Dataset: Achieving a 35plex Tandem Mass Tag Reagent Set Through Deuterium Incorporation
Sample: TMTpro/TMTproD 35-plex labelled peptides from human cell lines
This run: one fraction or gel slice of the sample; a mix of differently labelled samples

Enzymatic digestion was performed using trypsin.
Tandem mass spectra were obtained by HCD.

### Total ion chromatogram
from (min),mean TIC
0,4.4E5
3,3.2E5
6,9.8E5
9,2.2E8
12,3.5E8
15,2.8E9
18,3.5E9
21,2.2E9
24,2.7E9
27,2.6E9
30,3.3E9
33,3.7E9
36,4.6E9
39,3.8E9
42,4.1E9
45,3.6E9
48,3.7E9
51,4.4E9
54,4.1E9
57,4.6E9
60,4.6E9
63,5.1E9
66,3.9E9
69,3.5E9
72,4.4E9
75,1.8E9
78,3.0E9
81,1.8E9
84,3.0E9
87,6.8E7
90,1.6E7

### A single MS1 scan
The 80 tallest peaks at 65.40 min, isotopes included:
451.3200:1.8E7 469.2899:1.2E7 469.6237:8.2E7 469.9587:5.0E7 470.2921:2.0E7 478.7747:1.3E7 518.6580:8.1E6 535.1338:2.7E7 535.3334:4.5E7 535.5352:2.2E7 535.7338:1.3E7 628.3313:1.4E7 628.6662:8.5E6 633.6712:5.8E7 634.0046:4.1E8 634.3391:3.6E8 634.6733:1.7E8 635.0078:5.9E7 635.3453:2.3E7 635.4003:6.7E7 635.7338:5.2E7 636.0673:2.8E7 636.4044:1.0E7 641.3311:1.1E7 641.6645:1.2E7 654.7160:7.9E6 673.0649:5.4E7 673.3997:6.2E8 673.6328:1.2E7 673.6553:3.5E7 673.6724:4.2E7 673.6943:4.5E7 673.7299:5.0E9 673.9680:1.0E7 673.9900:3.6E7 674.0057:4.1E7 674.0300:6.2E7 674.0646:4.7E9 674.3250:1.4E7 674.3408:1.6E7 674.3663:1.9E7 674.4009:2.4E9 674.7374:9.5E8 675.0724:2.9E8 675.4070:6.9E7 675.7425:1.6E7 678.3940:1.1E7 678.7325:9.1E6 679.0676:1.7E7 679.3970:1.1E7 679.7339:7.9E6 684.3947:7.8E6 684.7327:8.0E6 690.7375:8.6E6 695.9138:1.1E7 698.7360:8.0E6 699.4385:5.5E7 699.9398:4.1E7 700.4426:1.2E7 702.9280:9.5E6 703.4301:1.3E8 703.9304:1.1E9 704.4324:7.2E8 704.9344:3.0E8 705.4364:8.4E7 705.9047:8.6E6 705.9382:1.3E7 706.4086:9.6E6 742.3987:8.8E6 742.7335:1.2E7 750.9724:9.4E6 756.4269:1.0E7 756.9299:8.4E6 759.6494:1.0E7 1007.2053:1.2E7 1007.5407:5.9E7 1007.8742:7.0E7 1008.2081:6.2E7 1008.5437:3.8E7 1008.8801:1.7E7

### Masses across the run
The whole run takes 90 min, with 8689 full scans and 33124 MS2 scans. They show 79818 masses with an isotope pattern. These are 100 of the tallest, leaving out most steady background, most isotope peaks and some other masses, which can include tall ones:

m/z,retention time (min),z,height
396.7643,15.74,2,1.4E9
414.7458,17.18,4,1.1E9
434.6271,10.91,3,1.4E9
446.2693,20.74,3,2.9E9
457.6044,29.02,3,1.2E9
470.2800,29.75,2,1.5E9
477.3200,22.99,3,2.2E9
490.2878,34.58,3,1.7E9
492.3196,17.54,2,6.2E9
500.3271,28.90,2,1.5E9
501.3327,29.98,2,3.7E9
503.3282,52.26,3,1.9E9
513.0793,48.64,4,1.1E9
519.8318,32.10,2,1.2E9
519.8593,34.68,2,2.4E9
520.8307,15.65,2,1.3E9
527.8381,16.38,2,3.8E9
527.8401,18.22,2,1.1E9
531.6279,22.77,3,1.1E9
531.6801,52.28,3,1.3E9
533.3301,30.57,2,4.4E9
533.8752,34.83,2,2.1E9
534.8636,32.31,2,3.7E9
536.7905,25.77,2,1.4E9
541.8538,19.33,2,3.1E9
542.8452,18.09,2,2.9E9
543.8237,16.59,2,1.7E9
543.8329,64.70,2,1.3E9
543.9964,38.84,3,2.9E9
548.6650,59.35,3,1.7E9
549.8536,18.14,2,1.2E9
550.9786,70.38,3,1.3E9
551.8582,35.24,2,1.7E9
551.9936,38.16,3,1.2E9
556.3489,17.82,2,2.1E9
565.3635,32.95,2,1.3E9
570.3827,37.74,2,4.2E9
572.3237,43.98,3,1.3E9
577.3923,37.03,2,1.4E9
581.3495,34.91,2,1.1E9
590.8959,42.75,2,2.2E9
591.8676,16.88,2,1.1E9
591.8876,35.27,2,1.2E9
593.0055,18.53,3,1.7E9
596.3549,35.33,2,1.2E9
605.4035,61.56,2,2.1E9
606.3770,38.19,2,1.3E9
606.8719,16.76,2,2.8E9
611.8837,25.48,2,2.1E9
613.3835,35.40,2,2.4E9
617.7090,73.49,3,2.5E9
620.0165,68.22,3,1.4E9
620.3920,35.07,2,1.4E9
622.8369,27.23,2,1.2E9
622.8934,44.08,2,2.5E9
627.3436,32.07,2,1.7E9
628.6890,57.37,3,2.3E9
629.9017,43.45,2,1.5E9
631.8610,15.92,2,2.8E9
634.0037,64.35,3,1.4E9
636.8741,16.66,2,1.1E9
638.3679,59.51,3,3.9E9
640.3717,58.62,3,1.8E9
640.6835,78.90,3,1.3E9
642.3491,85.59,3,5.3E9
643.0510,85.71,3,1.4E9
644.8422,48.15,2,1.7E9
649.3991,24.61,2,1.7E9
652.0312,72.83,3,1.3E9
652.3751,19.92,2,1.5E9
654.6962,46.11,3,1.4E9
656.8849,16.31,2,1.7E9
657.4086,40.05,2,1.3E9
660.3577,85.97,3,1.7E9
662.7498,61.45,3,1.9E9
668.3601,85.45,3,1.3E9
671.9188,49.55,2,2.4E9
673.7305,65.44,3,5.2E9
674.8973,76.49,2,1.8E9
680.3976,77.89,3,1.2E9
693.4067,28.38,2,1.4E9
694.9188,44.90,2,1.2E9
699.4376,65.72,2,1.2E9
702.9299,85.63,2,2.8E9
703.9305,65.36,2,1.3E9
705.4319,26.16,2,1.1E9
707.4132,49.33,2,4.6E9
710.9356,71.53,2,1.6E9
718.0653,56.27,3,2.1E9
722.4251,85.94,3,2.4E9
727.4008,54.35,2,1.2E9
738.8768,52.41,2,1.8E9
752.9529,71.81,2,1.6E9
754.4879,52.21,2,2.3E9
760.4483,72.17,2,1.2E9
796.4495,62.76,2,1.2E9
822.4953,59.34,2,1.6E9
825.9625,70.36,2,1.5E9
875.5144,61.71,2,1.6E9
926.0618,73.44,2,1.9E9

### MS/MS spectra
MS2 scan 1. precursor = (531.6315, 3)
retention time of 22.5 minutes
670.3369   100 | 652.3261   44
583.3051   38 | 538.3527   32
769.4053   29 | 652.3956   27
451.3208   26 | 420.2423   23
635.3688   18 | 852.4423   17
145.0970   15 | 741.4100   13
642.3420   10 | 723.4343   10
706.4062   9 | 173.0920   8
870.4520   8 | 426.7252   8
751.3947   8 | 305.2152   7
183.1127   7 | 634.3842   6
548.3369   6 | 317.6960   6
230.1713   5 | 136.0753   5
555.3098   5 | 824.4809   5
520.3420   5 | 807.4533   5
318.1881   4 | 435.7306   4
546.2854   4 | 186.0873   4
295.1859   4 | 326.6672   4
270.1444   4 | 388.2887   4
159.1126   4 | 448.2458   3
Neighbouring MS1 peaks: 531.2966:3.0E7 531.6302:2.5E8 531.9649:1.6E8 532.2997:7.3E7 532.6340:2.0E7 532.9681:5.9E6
Fragment annotation: y1 (451.3208); y2 (538.3527); y3 (652.3956); y4 (723.4343); y5 (824.4809); b1 (420.2423); b2 (583.3051); b3 (670.3369); b4 (769.4053); b5 (870.4520); y2-H2O (520.3420); y3-H2O (634.3842); y3-NH3 (635.3688); y3-H2O²⁺ (317.6960); y3-NH3²⁺ (318.1881); y4-NH3 (706.4062); y5-NH3 (807.4533); b3-H2O (652.3261); b4-H2O (751.3947); b5-H2O (852.4423); a2 (555.3098); a3 (642.3420); a4 (741.4100); int(TA-CO) (145.0970); int(TA) (173.0920); int(AN) (186.0873); Y immonium (136.0753); intact tag (305.2152)
ID: [TMTpro]-DYSVTANSK[TMTpro] [99%]
From: L-lactate dehydrogenase B chain (LDHB, P07195)

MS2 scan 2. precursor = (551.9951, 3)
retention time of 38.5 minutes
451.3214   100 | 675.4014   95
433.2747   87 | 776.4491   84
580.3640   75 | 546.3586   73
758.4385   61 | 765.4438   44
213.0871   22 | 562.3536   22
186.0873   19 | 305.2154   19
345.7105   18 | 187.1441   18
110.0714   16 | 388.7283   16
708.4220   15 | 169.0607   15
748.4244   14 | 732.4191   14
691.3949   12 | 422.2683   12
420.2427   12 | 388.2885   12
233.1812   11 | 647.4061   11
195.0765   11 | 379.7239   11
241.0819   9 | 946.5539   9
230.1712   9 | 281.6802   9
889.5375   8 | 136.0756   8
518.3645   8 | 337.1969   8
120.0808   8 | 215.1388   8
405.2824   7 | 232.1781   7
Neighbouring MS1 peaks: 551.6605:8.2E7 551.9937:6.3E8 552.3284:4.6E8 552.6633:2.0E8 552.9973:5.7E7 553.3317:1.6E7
Fragment annotation: y1 (451.3214); y2 (580.3640); y3 (708.4220); y4 (765.4438); b1 (433.2747); b2 (546.3586); b3 (675.4014); b4 (776.4491); b5 (889.5375); b6 (946.5539); y2-H2O (562.3536); y2-H2O²⁺ (281.6802); y3-NH3 (691.3949); y3-H2O²⁺ (345.7105); y4-NH3 (748.4244); b4-H2O (758.4385); a1 (405.2824); a2 (518.3645); a3 (647.4061); int(GQ) (186.0873); int(TL-CO) (187.1441); int(TL) (215.1388); intact tag (305.2154)
ID: [TMTpro]-QLETLGQEK[TMTpro] [99%]
From: Keratin, type II cytoskeletal 8 (KRT8, P05787) (or a close relative)

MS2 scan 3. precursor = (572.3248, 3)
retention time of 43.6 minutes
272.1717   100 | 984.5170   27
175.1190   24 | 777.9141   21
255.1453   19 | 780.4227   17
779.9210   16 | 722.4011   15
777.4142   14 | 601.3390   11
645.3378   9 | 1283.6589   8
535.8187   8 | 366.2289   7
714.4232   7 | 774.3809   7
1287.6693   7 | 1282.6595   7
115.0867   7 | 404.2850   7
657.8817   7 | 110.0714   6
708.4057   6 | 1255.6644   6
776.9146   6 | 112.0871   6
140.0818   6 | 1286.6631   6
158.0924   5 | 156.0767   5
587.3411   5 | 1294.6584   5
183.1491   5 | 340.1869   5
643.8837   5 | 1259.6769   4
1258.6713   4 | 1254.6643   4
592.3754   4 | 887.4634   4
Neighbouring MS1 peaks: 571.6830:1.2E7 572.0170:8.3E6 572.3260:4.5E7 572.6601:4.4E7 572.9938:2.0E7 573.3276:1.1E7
Fragment annotation: y1 (175.1190); y2 (272.1717); y5 (645.3378); y6 (774.3809); y7 (887.4634); y8 (984.5170); b1 (404.2850); b4²⁺ (366.2289); b7²⁺ (535.8187); b8²⁺ (601.3390); b9²⁺ (657.8817); b10²⁺ (722.4011); y1-NH3 (158.0924); y2-NH3 (255.1453); y11-NH3 (1294.6584); b4-NH3 (714.4232); int(PLE) (340.1869); R-NH3 immonium (112.0871)
ID: [TMTpro]-VNGRPLEMIEPR [99%]
From: Small ribosomal subunit protein uS9 (RPS16, P62249)

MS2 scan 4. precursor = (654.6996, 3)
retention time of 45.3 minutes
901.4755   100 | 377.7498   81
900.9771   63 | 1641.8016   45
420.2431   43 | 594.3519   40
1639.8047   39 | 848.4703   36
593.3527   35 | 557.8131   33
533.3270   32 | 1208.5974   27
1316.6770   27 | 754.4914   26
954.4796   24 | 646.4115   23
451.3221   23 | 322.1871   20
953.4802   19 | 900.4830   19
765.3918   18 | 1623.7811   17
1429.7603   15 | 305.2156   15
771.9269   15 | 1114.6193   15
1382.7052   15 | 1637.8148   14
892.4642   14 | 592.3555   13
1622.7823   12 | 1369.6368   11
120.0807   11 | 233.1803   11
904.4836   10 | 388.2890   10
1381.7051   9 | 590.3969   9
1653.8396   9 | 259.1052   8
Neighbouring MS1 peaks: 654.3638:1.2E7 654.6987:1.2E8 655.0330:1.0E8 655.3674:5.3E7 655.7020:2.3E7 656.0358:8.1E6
Fragment annotation: y1 (451.3221); y3 (754.4914); y3²⁺ (377.7498); y7 (1114.6193); y7²⁺ (557.8131); y9 (1316.6770); y10 (1429.7603); y11²⁺ (771.9269); b1 (420.2431); b2 (533.3270); b3 (646.4115); b5 (848.4703); b9 (1208.5974); y2-NH3 (590.3969); F immonium (120.0807); intact tag (305.2156)
ID: [TMTpro]-DIISDTSGDFRK[TMTpro] [99%]
From: Annexin A2 (ANXA2, P07355) (or a close relative)

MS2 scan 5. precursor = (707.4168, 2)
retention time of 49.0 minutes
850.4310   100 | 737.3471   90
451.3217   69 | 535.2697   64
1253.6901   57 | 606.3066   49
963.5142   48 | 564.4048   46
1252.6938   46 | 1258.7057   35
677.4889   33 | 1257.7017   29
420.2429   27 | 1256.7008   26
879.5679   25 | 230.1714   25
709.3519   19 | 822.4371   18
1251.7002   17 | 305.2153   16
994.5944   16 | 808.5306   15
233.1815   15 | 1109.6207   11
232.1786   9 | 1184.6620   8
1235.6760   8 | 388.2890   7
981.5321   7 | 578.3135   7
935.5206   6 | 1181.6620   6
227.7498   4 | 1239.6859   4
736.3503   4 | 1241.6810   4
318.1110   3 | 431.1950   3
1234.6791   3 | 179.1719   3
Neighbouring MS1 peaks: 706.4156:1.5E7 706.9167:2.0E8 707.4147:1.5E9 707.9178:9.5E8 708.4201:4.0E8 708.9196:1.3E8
Fragment annotation: y1 (451.3217); y2 (564.4048); y3 (677.4889); y4 (808.5306); y5 (879.5679); y6 (994.5944); b1 (420.2429); b2 (535.2697); b3 (606.3066); b4 (737.3471); b5 (850.4310); b6 (963.5142); a3 (578.3135); a4 (709.3519); a5 (822.4371); a6 (935.5206); int(DAM) (318.1110); int(DAML) (431.1950); intact tag (305.2153)
ID: [TMTpro]-DDAMLLK[TMTpro] [99%]
From: 60 kDa heat shock protein, mitochondrial (HSPD1, P10809)

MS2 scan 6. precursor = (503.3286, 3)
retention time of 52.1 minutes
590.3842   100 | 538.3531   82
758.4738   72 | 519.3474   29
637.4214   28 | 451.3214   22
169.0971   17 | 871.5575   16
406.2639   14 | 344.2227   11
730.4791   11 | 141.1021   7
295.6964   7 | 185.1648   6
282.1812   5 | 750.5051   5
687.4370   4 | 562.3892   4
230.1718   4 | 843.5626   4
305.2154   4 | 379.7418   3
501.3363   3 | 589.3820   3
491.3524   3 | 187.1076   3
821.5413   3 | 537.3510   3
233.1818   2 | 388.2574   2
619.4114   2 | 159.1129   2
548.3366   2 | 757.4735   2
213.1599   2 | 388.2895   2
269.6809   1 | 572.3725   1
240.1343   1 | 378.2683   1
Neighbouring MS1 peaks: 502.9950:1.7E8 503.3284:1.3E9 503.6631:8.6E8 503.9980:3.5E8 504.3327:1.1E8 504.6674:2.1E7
Fragment annotation: y1 (451.3214); y2 (538.3531); y2²⁺ (269.6809); y3 (637.4214); y4 (750.5051); y5 (821.5413); b1 (406.2639); b2 (519.3474); b3 (590.3842); b4 (687.4370); b5 (758.4738); b6 (871.5575); y3-H2O (619.4114); b2-H2O (501.3363); b3-H2O (572.3725); a1 (378.2683); a2 (491.3524); a3 (562.3892); a5 (730.4791); a6 (843.5626); int(AP-CO) (141.1021); int(VS-CO) (159.1129); int(AP) (169.0971); int(LV-CO) (185.1648); int(VS) (187.1076); int(LV) (213.1599); int(APA) (240.1343); int(IAP) (282.1812); intact tag (305.2154)
ID: [TMTpro]-TIAPALVSK[TMTpro] [99%]
From: Alpha-enolase (ENO1, P06733)

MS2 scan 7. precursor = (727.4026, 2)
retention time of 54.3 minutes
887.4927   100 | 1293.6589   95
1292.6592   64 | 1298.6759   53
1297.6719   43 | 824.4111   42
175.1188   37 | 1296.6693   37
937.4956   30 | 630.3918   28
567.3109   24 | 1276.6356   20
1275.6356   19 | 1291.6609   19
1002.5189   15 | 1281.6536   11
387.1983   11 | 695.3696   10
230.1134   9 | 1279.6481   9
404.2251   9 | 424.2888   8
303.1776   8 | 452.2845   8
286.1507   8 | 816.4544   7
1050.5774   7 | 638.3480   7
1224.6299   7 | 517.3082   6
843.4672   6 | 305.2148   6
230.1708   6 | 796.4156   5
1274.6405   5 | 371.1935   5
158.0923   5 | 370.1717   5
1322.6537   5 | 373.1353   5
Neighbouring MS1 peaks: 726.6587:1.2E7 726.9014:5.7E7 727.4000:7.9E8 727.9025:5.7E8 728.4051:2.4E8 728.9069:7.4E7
Fragment annotation: y1 (175.1188); y2 (303.1776); y3 (404.2251); y4 (517.3082); y5 (630.3918); y7 (816.4544); y8 (887.4927); y9 (1002.5189); b1 (452.2845); b2 (567.3109); b3 (638.3480); b4 (695.3696); b5 (824.4111); b6 (937.4956); b7 (1050.5774); y1-NH3 (158.0923); y2-NH3 (286.1507); y3-NH3 (387.1983); a1 (424.2888); a5 (796.4156); int(TQ) (230.1134); int(AGEL) (371.1935); int(DAGE) (373.1353); intact tag (305.2148)
ID: [TMTpro]-FDAGELITQR [99%]
From: Prohibitin 1 (PHB1, P35232)

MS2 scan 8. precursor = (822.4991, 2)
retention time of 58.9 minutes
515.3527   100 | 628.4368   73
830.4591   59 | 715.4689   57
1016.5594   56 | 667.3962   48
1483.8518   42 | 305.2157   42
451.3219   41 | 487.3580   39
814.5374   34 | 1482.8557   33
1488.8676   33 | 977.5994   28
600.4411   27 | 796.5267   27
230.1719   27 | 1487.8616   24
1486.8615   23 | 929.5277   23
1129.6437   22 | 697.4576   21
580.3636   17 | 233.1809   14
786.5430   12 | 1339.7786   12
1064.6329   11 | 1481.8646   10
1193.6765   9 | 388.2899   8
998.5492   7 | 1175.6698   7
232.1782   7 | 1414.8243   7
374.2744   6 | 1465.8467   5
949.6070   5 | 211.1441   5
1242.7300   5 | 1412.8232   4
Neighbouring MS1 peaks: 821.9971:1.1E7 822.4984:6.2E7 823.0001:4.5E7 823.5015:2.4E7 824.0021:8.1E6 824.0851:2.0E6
Fragment annotation: y1 (451.3219); y2 (580.3636); y3 (667.3962); y4 (830.4591); y5 (929.5277); y6 (1016.5594); y7 (1129.6437); y8 (1242.7300); b2 (515.3527); b3 (628.4368); b4 (715.4689); b5 (814.5374); b6 (977.5994); b7 (1064.6329); b8 (1193.6765); y6-H2O (998.5492); b4-H2O (697.4576); b5-H2O (796.5267); b8-H2O (1175.6698); a1 (374.2744); a2 (487.3580); a3 (600.4411); a5 (786.5430); a6 (949.6070); intact tag (305.2157)
ID: [TMTpro]-PLISVYSEK[TMTpro] [99%]
From: Large ribosomal subunit protein uL4 (RPL4, P36578)

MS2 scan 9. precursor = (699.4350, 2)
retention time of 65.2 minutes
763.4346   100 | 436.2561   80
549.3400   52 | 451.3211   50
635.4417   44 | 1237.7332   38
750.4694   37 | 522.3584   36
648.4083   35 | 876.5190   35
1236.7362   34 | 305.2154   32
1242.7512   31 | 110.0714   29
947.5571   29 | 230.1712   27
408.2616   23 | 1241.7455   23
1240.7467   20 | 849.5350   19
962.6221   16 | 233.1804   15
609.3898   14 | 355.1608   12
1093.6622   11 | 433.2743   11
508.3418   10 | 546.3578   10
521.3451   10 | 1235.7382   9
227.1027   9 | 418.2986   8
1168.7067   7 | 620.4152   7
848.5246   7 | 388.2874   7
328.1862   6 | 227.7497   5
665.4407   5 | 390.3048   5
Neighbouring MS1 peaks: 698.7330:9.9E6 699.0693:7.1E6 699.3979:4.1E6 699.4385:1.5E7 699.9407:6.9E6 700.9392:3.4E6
Fragment annotation: y1 (451.3211); y2 (522.3584); y3 (635.4417); y4 (750.4694); y5 (849.5350); y6 (962.6221); b1 (436.2561); b2 (549.3400); b3 (648.4083); b4 (763.4346); b5 (876.5190); b6 (947.5571); a1 (408.2616); a2 (521.3451); a3 (620.4152); a5 (848.5246); int(LVD) (328.1862); intact tag (305.2154)
ID: [TMTpro]-MLVDLAK[TMTpro] [90%]
From: Glucose-6-phosphate isomerase (GPI, P06744)

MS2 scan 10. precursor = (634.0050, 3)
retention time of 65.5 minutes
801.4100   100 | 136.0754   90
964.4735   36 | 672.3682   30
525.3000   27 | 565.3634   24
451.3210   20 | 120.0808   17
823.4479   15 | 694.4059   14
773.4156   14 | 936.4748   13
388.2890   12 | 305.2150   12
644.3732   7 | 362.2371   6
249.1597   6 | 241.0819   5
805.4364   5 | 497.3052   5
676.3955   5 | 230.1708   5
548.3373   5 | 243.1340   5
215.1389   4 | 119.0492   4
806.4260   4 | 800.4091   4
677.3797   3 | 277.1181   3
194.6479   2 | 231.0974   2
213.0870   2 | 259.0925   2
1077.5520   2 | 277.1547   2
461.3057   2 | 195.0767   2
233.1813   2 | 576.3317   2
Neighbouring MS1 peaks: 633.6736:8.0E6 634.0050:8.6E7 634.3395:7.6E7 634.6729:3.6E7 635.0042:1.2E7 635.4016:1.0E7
Fragment annotation: y1 (451.3210); y2 (565.3634); y3 (694.4059); y4 (823.4479); b1 (362.2371); b2 (525.3000); b3 (672.3682); b4 (801.4100); b5 (964.4735); b6 (1077.5520); y2-NH3 (548.3373); y3-H2O (676.3955); y3-NH3 (677.3797); y4-H2O (805.4364); y4-NH3 (806.4260); a2 (497.3052); a3 (644.3732); a4 (773.4156); a5 (936.4748); int(IE-CO) (215.1389); int(EE-CO) (231.0974); int(EE-H2O) (241.0819); int(IE) (243.1340); int(YI-CO) (249.1597); int(EE) (259.0925); int(FE) (277.1181); int(YI) (277.1547); F immonium (120.0808); Y immonium (136.0754); intact tag (305.2150)
ID: [TMTpro]-GYFEYIEENK[TMTpro] [99%]
From: Heterogeneous nuclear ribonucleoprotein U (HNRNPU, Q00839)

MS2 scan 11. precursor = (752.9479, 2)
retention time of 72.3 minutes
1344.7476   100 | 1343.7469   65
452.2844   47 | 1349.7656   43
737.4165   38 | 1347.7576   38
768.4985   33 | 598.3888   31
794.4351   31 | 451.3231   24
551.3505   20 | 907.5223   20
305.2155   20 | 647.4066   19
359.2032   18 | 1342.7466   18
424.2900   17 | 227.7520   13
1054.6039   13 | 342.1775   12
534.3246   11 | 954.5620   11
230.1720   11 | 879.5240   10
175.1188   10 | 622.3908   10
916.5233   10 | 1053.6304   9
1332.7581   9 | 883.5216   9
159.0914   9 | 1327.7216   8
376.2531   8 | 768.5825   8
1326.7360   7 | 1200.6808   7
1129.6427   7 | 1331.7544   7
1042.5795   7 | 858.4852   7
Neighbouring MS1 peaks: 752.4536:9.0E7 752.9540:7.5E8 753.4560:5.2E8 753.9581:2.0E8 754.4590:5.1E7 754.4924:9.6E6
Fragment annotation: y1 (451.3231); y2 (598.3888); y4 (768.4985); y5 (883.5216); y6 (954.5620); y7 (1053.6304); b1 (452.2844); b2 (551.3505); b3 (622.3908); b4 (737.4165); b5 (794.4351); b6 (907.5223); b7 (1054.6039); a1 (424.2900); a6 (879.5240); intact tag (305.2155)
ID: [TMTpro]-FVADGIFK[TMTpro] [90%]
From: Small ribosomal subunit protein uS3 (RPS3, P23396)

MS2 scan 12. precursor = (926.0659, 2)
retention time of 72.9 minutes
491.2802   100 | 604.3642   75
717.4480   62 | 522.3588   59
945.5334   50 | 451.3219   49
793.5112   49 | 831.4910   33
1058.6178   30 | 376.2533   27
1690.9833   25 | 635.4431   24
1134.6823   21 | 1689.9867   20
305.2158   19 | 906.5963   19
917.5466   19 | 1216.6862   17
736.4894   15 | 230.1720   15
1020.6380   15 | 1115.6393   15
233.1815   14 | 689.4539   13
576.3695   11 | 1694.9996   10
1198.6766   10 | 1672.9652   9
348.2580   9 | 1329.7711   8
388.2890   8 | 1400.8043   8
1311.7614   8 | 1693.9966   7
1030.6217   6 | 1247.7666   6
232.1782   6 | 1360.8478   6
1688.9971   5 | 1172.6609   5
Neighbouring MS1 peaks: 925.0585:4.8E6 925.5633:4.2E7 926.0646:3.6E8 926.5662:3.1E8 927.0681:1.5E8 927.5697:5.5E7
Fragment annotation: y1 (451.3219); y2 (522.3588); y3 (635.4431); y4 (736.4894); y5 (793.5112); y6 (906.5963); y7 (1020.6380); y8 (1134.6823); y9 (1247.7666); y10 (1360.8478); b1 (376.2533); b2 (491.2802); b3 (604.3642); b4 (717.4480); b5 (831.4910); b6 (945.5334); b7 (1058.6178); b8 (1115.6393); b9 (1216.6862); b10 (1329.7711); b11 (1400.8043); b9-H2O (1198.6766); b10-H2O (1311.7614); a1 (348.2580); a3 (576.3695); a4 (689.4539); a7 (1030.6217); precursor-NH3²⁺ (917.5466); intact tag (305.2158)
ID: [TMTpro]-ADLINNLGTIAK[TMTpro] [99%]
From: Heat shock protein HSP 90-beta (HSP90AB1, P08238) (or a close relative)

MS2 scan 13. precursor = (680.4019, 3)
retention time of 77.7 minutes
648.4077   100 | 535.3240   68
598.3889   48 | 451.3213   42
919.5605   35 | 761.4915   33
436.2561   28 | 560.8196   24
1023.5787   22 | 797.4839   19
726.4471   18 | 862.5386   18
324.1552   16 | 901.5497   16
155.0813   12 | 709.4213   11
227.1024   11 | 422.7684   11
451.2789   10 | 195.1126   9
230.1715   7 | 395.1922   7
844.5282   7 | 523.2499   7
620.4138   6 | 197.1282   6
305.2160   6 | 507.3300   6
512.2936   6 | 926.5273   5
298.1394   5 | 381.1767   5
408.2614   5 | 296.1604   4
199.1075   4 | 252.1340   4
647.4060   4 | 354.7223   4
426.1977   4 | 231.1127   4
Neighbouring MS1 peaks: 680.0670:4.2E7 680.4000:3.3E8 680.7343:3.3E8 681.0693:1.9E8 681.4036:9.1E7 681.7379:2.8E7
Fragment annotation: y1 (451.3213); y2 (598.3889); y3 (726.4471); y4 (797.4839); y5 (926.5273); y6 (1023.5787); y6²⁺ (512.2936); y7²⁺ (560.8196); b1 (436.2561); b2 (535.3240); b3 (648.4077); b4 (761.4915); b5 (862.5386); b6 (919.5605); y3-NH3 (709.4213); b5-H2O (844.5282); b6-H2O (901.5497); a1 (408.2614); a2 (507.3300); a3 (620.4138); int(GP) (155.0813); int(PP) (195.1126); int(PE-CO) (199.1075); int(PE) (227.1024); int(GPP) (252.1340); int(PEA) (298.1394); int(PPE) (324.1552); int(GPPE) (381.1767); int(PPEA) (395.1922); int(PEAQ) (426.1977); int(PPEAQ) (523.2499); intact tag (305.2160)
ID: [TMTpro]-MVIITGPPEAQFK[TMTpro] [99%]
From: Insulin-like growth factor 2 mRNA-binding protein 1 (IGF2BP1, Q9NZI8) (or a close relative)

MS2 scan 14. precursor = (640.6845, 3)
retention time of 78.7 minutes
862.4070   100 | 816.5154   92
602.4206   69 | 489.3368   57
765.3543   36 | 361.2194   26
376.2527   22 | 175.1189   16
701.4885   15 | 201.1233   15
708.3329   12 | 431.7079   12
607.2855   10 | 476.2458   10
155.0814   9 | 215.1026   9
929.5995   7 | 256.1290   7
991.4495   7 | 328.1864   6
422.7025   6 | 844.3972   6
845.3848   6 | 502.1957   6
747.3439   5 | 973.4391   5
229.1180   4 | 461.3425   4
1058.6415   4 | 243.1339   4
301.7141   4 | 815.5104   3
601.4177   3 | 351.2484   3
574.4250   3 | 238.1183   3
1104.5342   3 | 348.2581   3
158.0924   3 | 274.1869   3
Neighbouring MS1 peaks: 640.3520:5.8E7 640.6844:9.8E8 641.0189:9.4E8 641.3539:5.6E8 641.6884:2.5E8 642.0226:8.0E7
Fragment annotation: y1 (175.1189); y2 (274.1869); y3 (361.2194); y4 (476.2458); y5 (607.2855); y6 (708.3329); y7 (765.3543); y8 (862.4070); y8²⁺ (431.7079); y9 (991.4495); y10 (1104.5342); b1 (376.2527); b2 (489.3368); b3 (602.4206); b4 (701.4885); b5 (816.5154); b6 (929.5995); b7 (1058.6415); y1-NH3 (158.0924); y7-H2O (747.3439); y8-H2O (844.3972); y8-NH3 (845.3848); y8-H2O²⁺ (422.7025); y9-H2O (973.4391); a1 (348.2581); a2 (461.3425); a3 (574.4250); int(PG) (155.0814); int(DL-CO) (201.1233); int(VD) (215.1026); int(DL) (229.1180); int(PGT-H2O) (238.1183); int(LE) (243.1339); int(PGT) (256.1290); int(LVD) (328.1864); int(PGTMD) (502.1957)
ID: [TMTpro]-AILVDLEPGTMDSVR [99%]
From: Tubulin beta chain (TUBB, P07437) (or a close relative)

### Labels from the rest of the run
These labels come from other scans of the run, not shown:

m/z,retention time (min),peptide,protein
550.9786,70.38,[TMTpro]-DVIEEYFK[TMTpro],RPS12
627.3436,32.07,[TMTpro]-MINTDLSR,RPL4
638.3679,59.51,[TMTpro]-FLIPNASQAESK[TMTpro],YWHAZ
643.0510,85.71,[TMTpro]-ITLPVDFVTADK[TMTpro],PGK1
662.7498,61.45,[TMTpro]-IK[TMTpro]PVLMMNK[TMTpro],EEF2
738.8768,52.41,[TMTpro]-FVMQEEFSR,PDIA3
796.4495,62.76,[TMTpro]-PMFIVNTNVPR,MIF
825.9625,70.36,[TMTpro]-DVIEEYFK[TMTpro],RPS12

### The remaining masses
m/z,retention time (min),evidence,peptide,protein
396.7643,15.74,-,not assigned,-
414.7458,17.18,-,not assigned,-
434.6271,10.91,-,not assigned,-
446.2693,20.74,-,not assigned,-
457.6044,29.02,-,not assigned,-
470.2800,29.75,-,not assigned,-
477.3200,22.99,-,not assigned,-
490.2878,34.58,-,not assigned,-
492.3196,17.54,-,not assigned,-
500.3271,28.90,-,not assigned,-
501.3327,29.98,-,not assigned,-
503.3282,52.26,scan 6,[TMTpro]-TIAPALVSK[TMTpro],ENO1
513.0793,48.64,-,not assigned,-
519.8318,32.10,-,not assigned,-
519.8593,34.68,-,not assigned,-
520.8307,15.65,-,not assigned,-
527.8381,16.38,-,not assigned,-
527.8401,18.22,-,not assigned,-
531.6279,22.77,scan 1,[TMTpro]-DYSVTANSK[TMTpro],LDHB
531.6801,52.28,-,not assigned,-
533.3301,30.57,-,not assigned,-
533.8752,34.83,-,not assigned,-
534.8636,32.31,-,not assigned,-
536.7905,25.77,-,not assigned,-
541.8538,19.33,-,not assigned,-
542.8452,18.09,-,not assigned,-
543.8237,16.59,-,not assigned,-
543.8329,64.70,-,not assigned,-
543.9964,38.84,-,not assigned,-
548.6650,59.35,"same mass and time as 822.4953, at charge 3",[TMTpro]-PLISVYSEK[TMTpro],RPL4
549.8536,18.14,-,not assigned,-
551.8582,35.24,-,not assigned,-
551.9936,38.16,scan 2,[TMTpro]-QLETLGQEK[TMTpro],KRT8 (or a close relative)
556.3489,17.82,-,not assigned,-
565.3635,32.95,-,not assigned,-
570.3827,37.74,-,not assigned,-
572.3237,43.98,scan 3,[TMTpro]-VNGRPLEMIEPR,RPS16
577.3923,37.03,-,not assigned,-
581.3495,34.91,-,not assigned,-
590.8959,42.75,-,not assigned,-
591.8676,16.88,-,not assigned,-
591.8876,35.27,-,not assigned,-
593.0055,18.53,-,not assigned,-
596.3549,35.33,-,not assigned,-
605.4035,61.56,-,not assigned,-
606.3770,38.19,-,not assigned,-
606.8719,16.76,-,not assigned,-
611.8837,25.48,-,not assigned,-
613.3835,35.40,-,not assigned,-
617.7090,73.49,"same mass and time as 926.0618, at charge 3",[TMTpro]-ADLINNLGTIAK[TMTpro],HSP90AB1 (or a close relative)
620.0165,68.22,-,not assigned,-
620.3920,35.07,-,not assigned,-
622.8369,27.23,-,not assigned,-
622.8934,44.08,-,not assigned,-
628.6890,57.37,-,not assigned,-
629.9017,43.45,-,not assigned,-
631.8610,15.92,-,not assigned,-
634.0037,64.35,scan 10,[TMTpro]-GYFEYIEENK[TMTpro],HNRNPU
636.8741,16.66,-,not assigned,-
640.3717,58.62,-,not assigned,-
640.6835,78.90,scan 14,[TMTpro]-AILVDLEPGTMDSVR,TUBB (or a close relative)
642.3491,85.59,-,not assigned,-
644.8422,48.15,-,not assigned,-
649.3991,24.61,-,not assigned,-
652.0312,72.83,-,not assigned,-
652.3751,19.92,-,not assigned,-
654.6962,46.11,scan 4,[TMTpro]-DIISDTSGDFRK[TMTpro],ANXA2 (or a close relative)
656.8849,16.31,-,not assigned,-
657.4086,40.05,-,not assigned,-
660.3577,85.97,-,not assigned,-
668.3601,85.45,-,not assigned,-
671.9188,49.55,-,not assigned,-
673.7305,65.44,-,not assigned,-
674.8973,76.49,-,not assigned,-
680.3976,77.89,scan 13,[TMTpro]-MVIITGPPEAQFK[TMTpro],IGF2BP1 (or a close relative)
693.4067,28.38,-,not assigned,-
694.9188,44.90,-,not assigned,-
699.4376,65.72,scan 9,[TMTpro]-MLVDLAK[TMTpro],GPI
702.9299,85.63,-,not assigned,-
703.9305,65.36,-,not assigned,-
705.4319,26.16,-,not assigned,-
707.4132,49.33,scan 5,[TMTpro]-DDAMLLK[TMTpro],HSPD1
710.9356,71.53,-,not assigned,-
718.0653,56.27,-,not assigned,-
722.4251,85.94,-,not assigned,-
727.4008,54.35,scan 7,[TMTpro]-FDAGELITQR,PHB1
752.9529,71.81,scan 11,[TMTpro]-FVADGIFK[TMTpro],RPS3
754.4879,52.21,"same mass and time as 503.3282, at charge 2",[TMTpro]-TIAPALVSK[TMTpro],ENO1
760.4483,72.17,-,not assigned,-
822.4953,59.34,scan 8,[TMTpro]-PLISVYSEK[TMTpro],RPL4
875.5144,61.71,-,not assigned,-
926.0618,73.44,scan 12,[TMTpro]-ADLINNLGTIAK[TMTpro],HSP90AB1 (or a close relative)

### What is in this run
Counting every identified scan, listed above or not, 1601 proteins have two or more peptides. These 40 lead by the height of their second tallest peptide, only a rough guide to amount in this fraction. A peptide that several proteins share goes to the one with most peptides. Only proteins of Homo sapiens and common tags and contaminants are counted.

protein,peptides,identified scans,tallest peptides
"Large ribosomal subunit protein uL4 (RPL4, P36578)",5,11,1.7E9 1.6E9 3.2E7
"Tubulin-specific chaperone A (TBCA, O75347)",4,7,9.9E8 9.4E8 1.3E8
"60 kDa heat shock protein, mitochondrial (HSPD1, P10809)",15,35,4.6E9 8.9E8 1.4E8
"Small ribosomal subunit protein uS3 (RPS3, P23396)",6,17,1.6E9 7.9E8 4.5E8
"Glyceraldehyde-3-phosphate dehydrogenase (GAPDH, P04406)",17,24,9.1E8 7.4E8 3.1E8
"Small ribosomal subunit protein uS13 (RPS18, P62269)",4,5,8.9E8 7.0E8 3.2E8
"Stress-induced-phosphoprotein 1 (STIP1, P31948)",11,26,8.9E8 6.8E8 1.8E8
"Prohibitin 1 (PHB1, P35232)",5,6,1.2E9 6.8E8 3.7E8
"Large ribosomal subunit protein eL8 (RPL7A, P62424)",5,7,8.9E8 6.4E8 6.9E7
"Vimentin (VIM, P08670)",11,15,1.0E9 6.3E8 3.8E8
"Heat shock cognate 71 kDa protein (HSPA8, P11142)",19,34,9.8E8 5.8E8 3.2E8
"14-3-3 protein zeta/delta (YWHAZ, P63104)",8,16,3.9E9 5.5E8 4.9E8
"Nascent polypeptide-associated complex subunit alpha (NACA, Q13765)",3,16,9.9E8 5.3E8 3.0E6
"Splicing factor 3B subunit 3 (SF3B3, Q15393)",5,8,4.9E8 4.3E8 2.7E8
"Heterogeneous nuclear ribonucleoprotein A1 (HNRNPA1, P09651) (or a close relative)",6,16,6.6E8 4.0E8 3.4E8
"Spliceosome RNA helicase DDX39B (DDX39B, Q13838)",6,11,9.1E8 4.0E8 1.7E7
"Probable ATP-dependent RNA helicase DDX5 (DDX5, P17844)",10,12,4.2E8 3.8E8 1.2E8
"Exportin-1 (XPO1, O14980)",7,12,5.9E8 3.8E8 7.3E7
"Glucose-6-phosphate isomerase (GPI, P06744)",10,17,1.2E9 3.7E8 5.0E7
"Peroxiredoxin-1 (PRDX1, Q06830)",9,12,1.3E9 3.7E8 1.3E7
"Elongation factor 1-alpha 1 (EEF1A1, P68104) (or a close relative)",13,21,8.0E8 3.5E8 2.2E7
"Heterogeneous nuclear ribonucleoprotein M (HNRNPM, P52272)",7,10,5.7E8 3.5E8 2.2E6
"Heterogeneous nuclear ribonucleoprotein U (HNRNPU, Q00839)",13,24,1.4E9 3.3E8 4.7E7
"Ras-related protein Rab-7a (RAB7A, P51149)",3,6,5.1E8 3.3E8 5.5E6
"Sodium/potassium-transporting ATPase subunit alpha-1 (ATP1A1, P05023)",7,11,3.6E8 3.2E8 1.8E8
"Fructose-bisphosphate aldolase A (ALDOA, P04075)",7,9,8.9E8 3.2E8 1.1E7
"Alpha-enolase (ENO1, P06733)",11,23,1.9E9 3.1E8 2.6E7
"Keratin, type II cytoskeletal 8 (KRT8, P05787)",9,17,1.2E9 3.1E8 1.1E8
"Plastin-3 (PLS3, P13797)",5,8,3.8E8 3.0E8 2.6E8
"Parkinson disease protein 7 (PARK7, Q99497)",4,6,9.3E8 3.0E8 6.0E7
"Profilin-2 (PFN2, P35080)",3,3,3.0E8 3.0E8 2.9E5
"Tubulin beta chain (TUBB, P07437)",15,35,1.3E9 2.9E8 7.1E7
"26S proteasome non-ATPase regulatory subunit 2 (PSMD2, Q13200)",3,4,6.9E8 2.9E8 6.1E6
"Non-selective voltage-gated ion channel VDAC3 (VDAC3, Q9Y277)",6,10,2.8E8 2.8E8 2.3E8
"Talin-1 (TLN1, Q9Y490)",9,10,3.0E8 2.7E8 1.7E8
"Elongation factor 2 (EEF2, P13639)",17,34,1.9E9 2.6E8 1.4E8
"Histone H2B type 1-D (H2BC5, P58876) (or a close relative)",6,33,8.3E8 2.6E8 1.8E8
"Heat shock protein HSP 90-beta (HSP90AB1, P08238)",19,45,1.9E9 2.5E8 2.0E8
"Tyrosine--tRNA ligase, cytoplasmic (YARS1, P54577)",6,6,2.7E8 2.5E8 3.5E7
"FACT complex subunit SPT16 (SUPT16H, Q9Y5B9)",9,14,3.7E8 2.4E8 2.2E8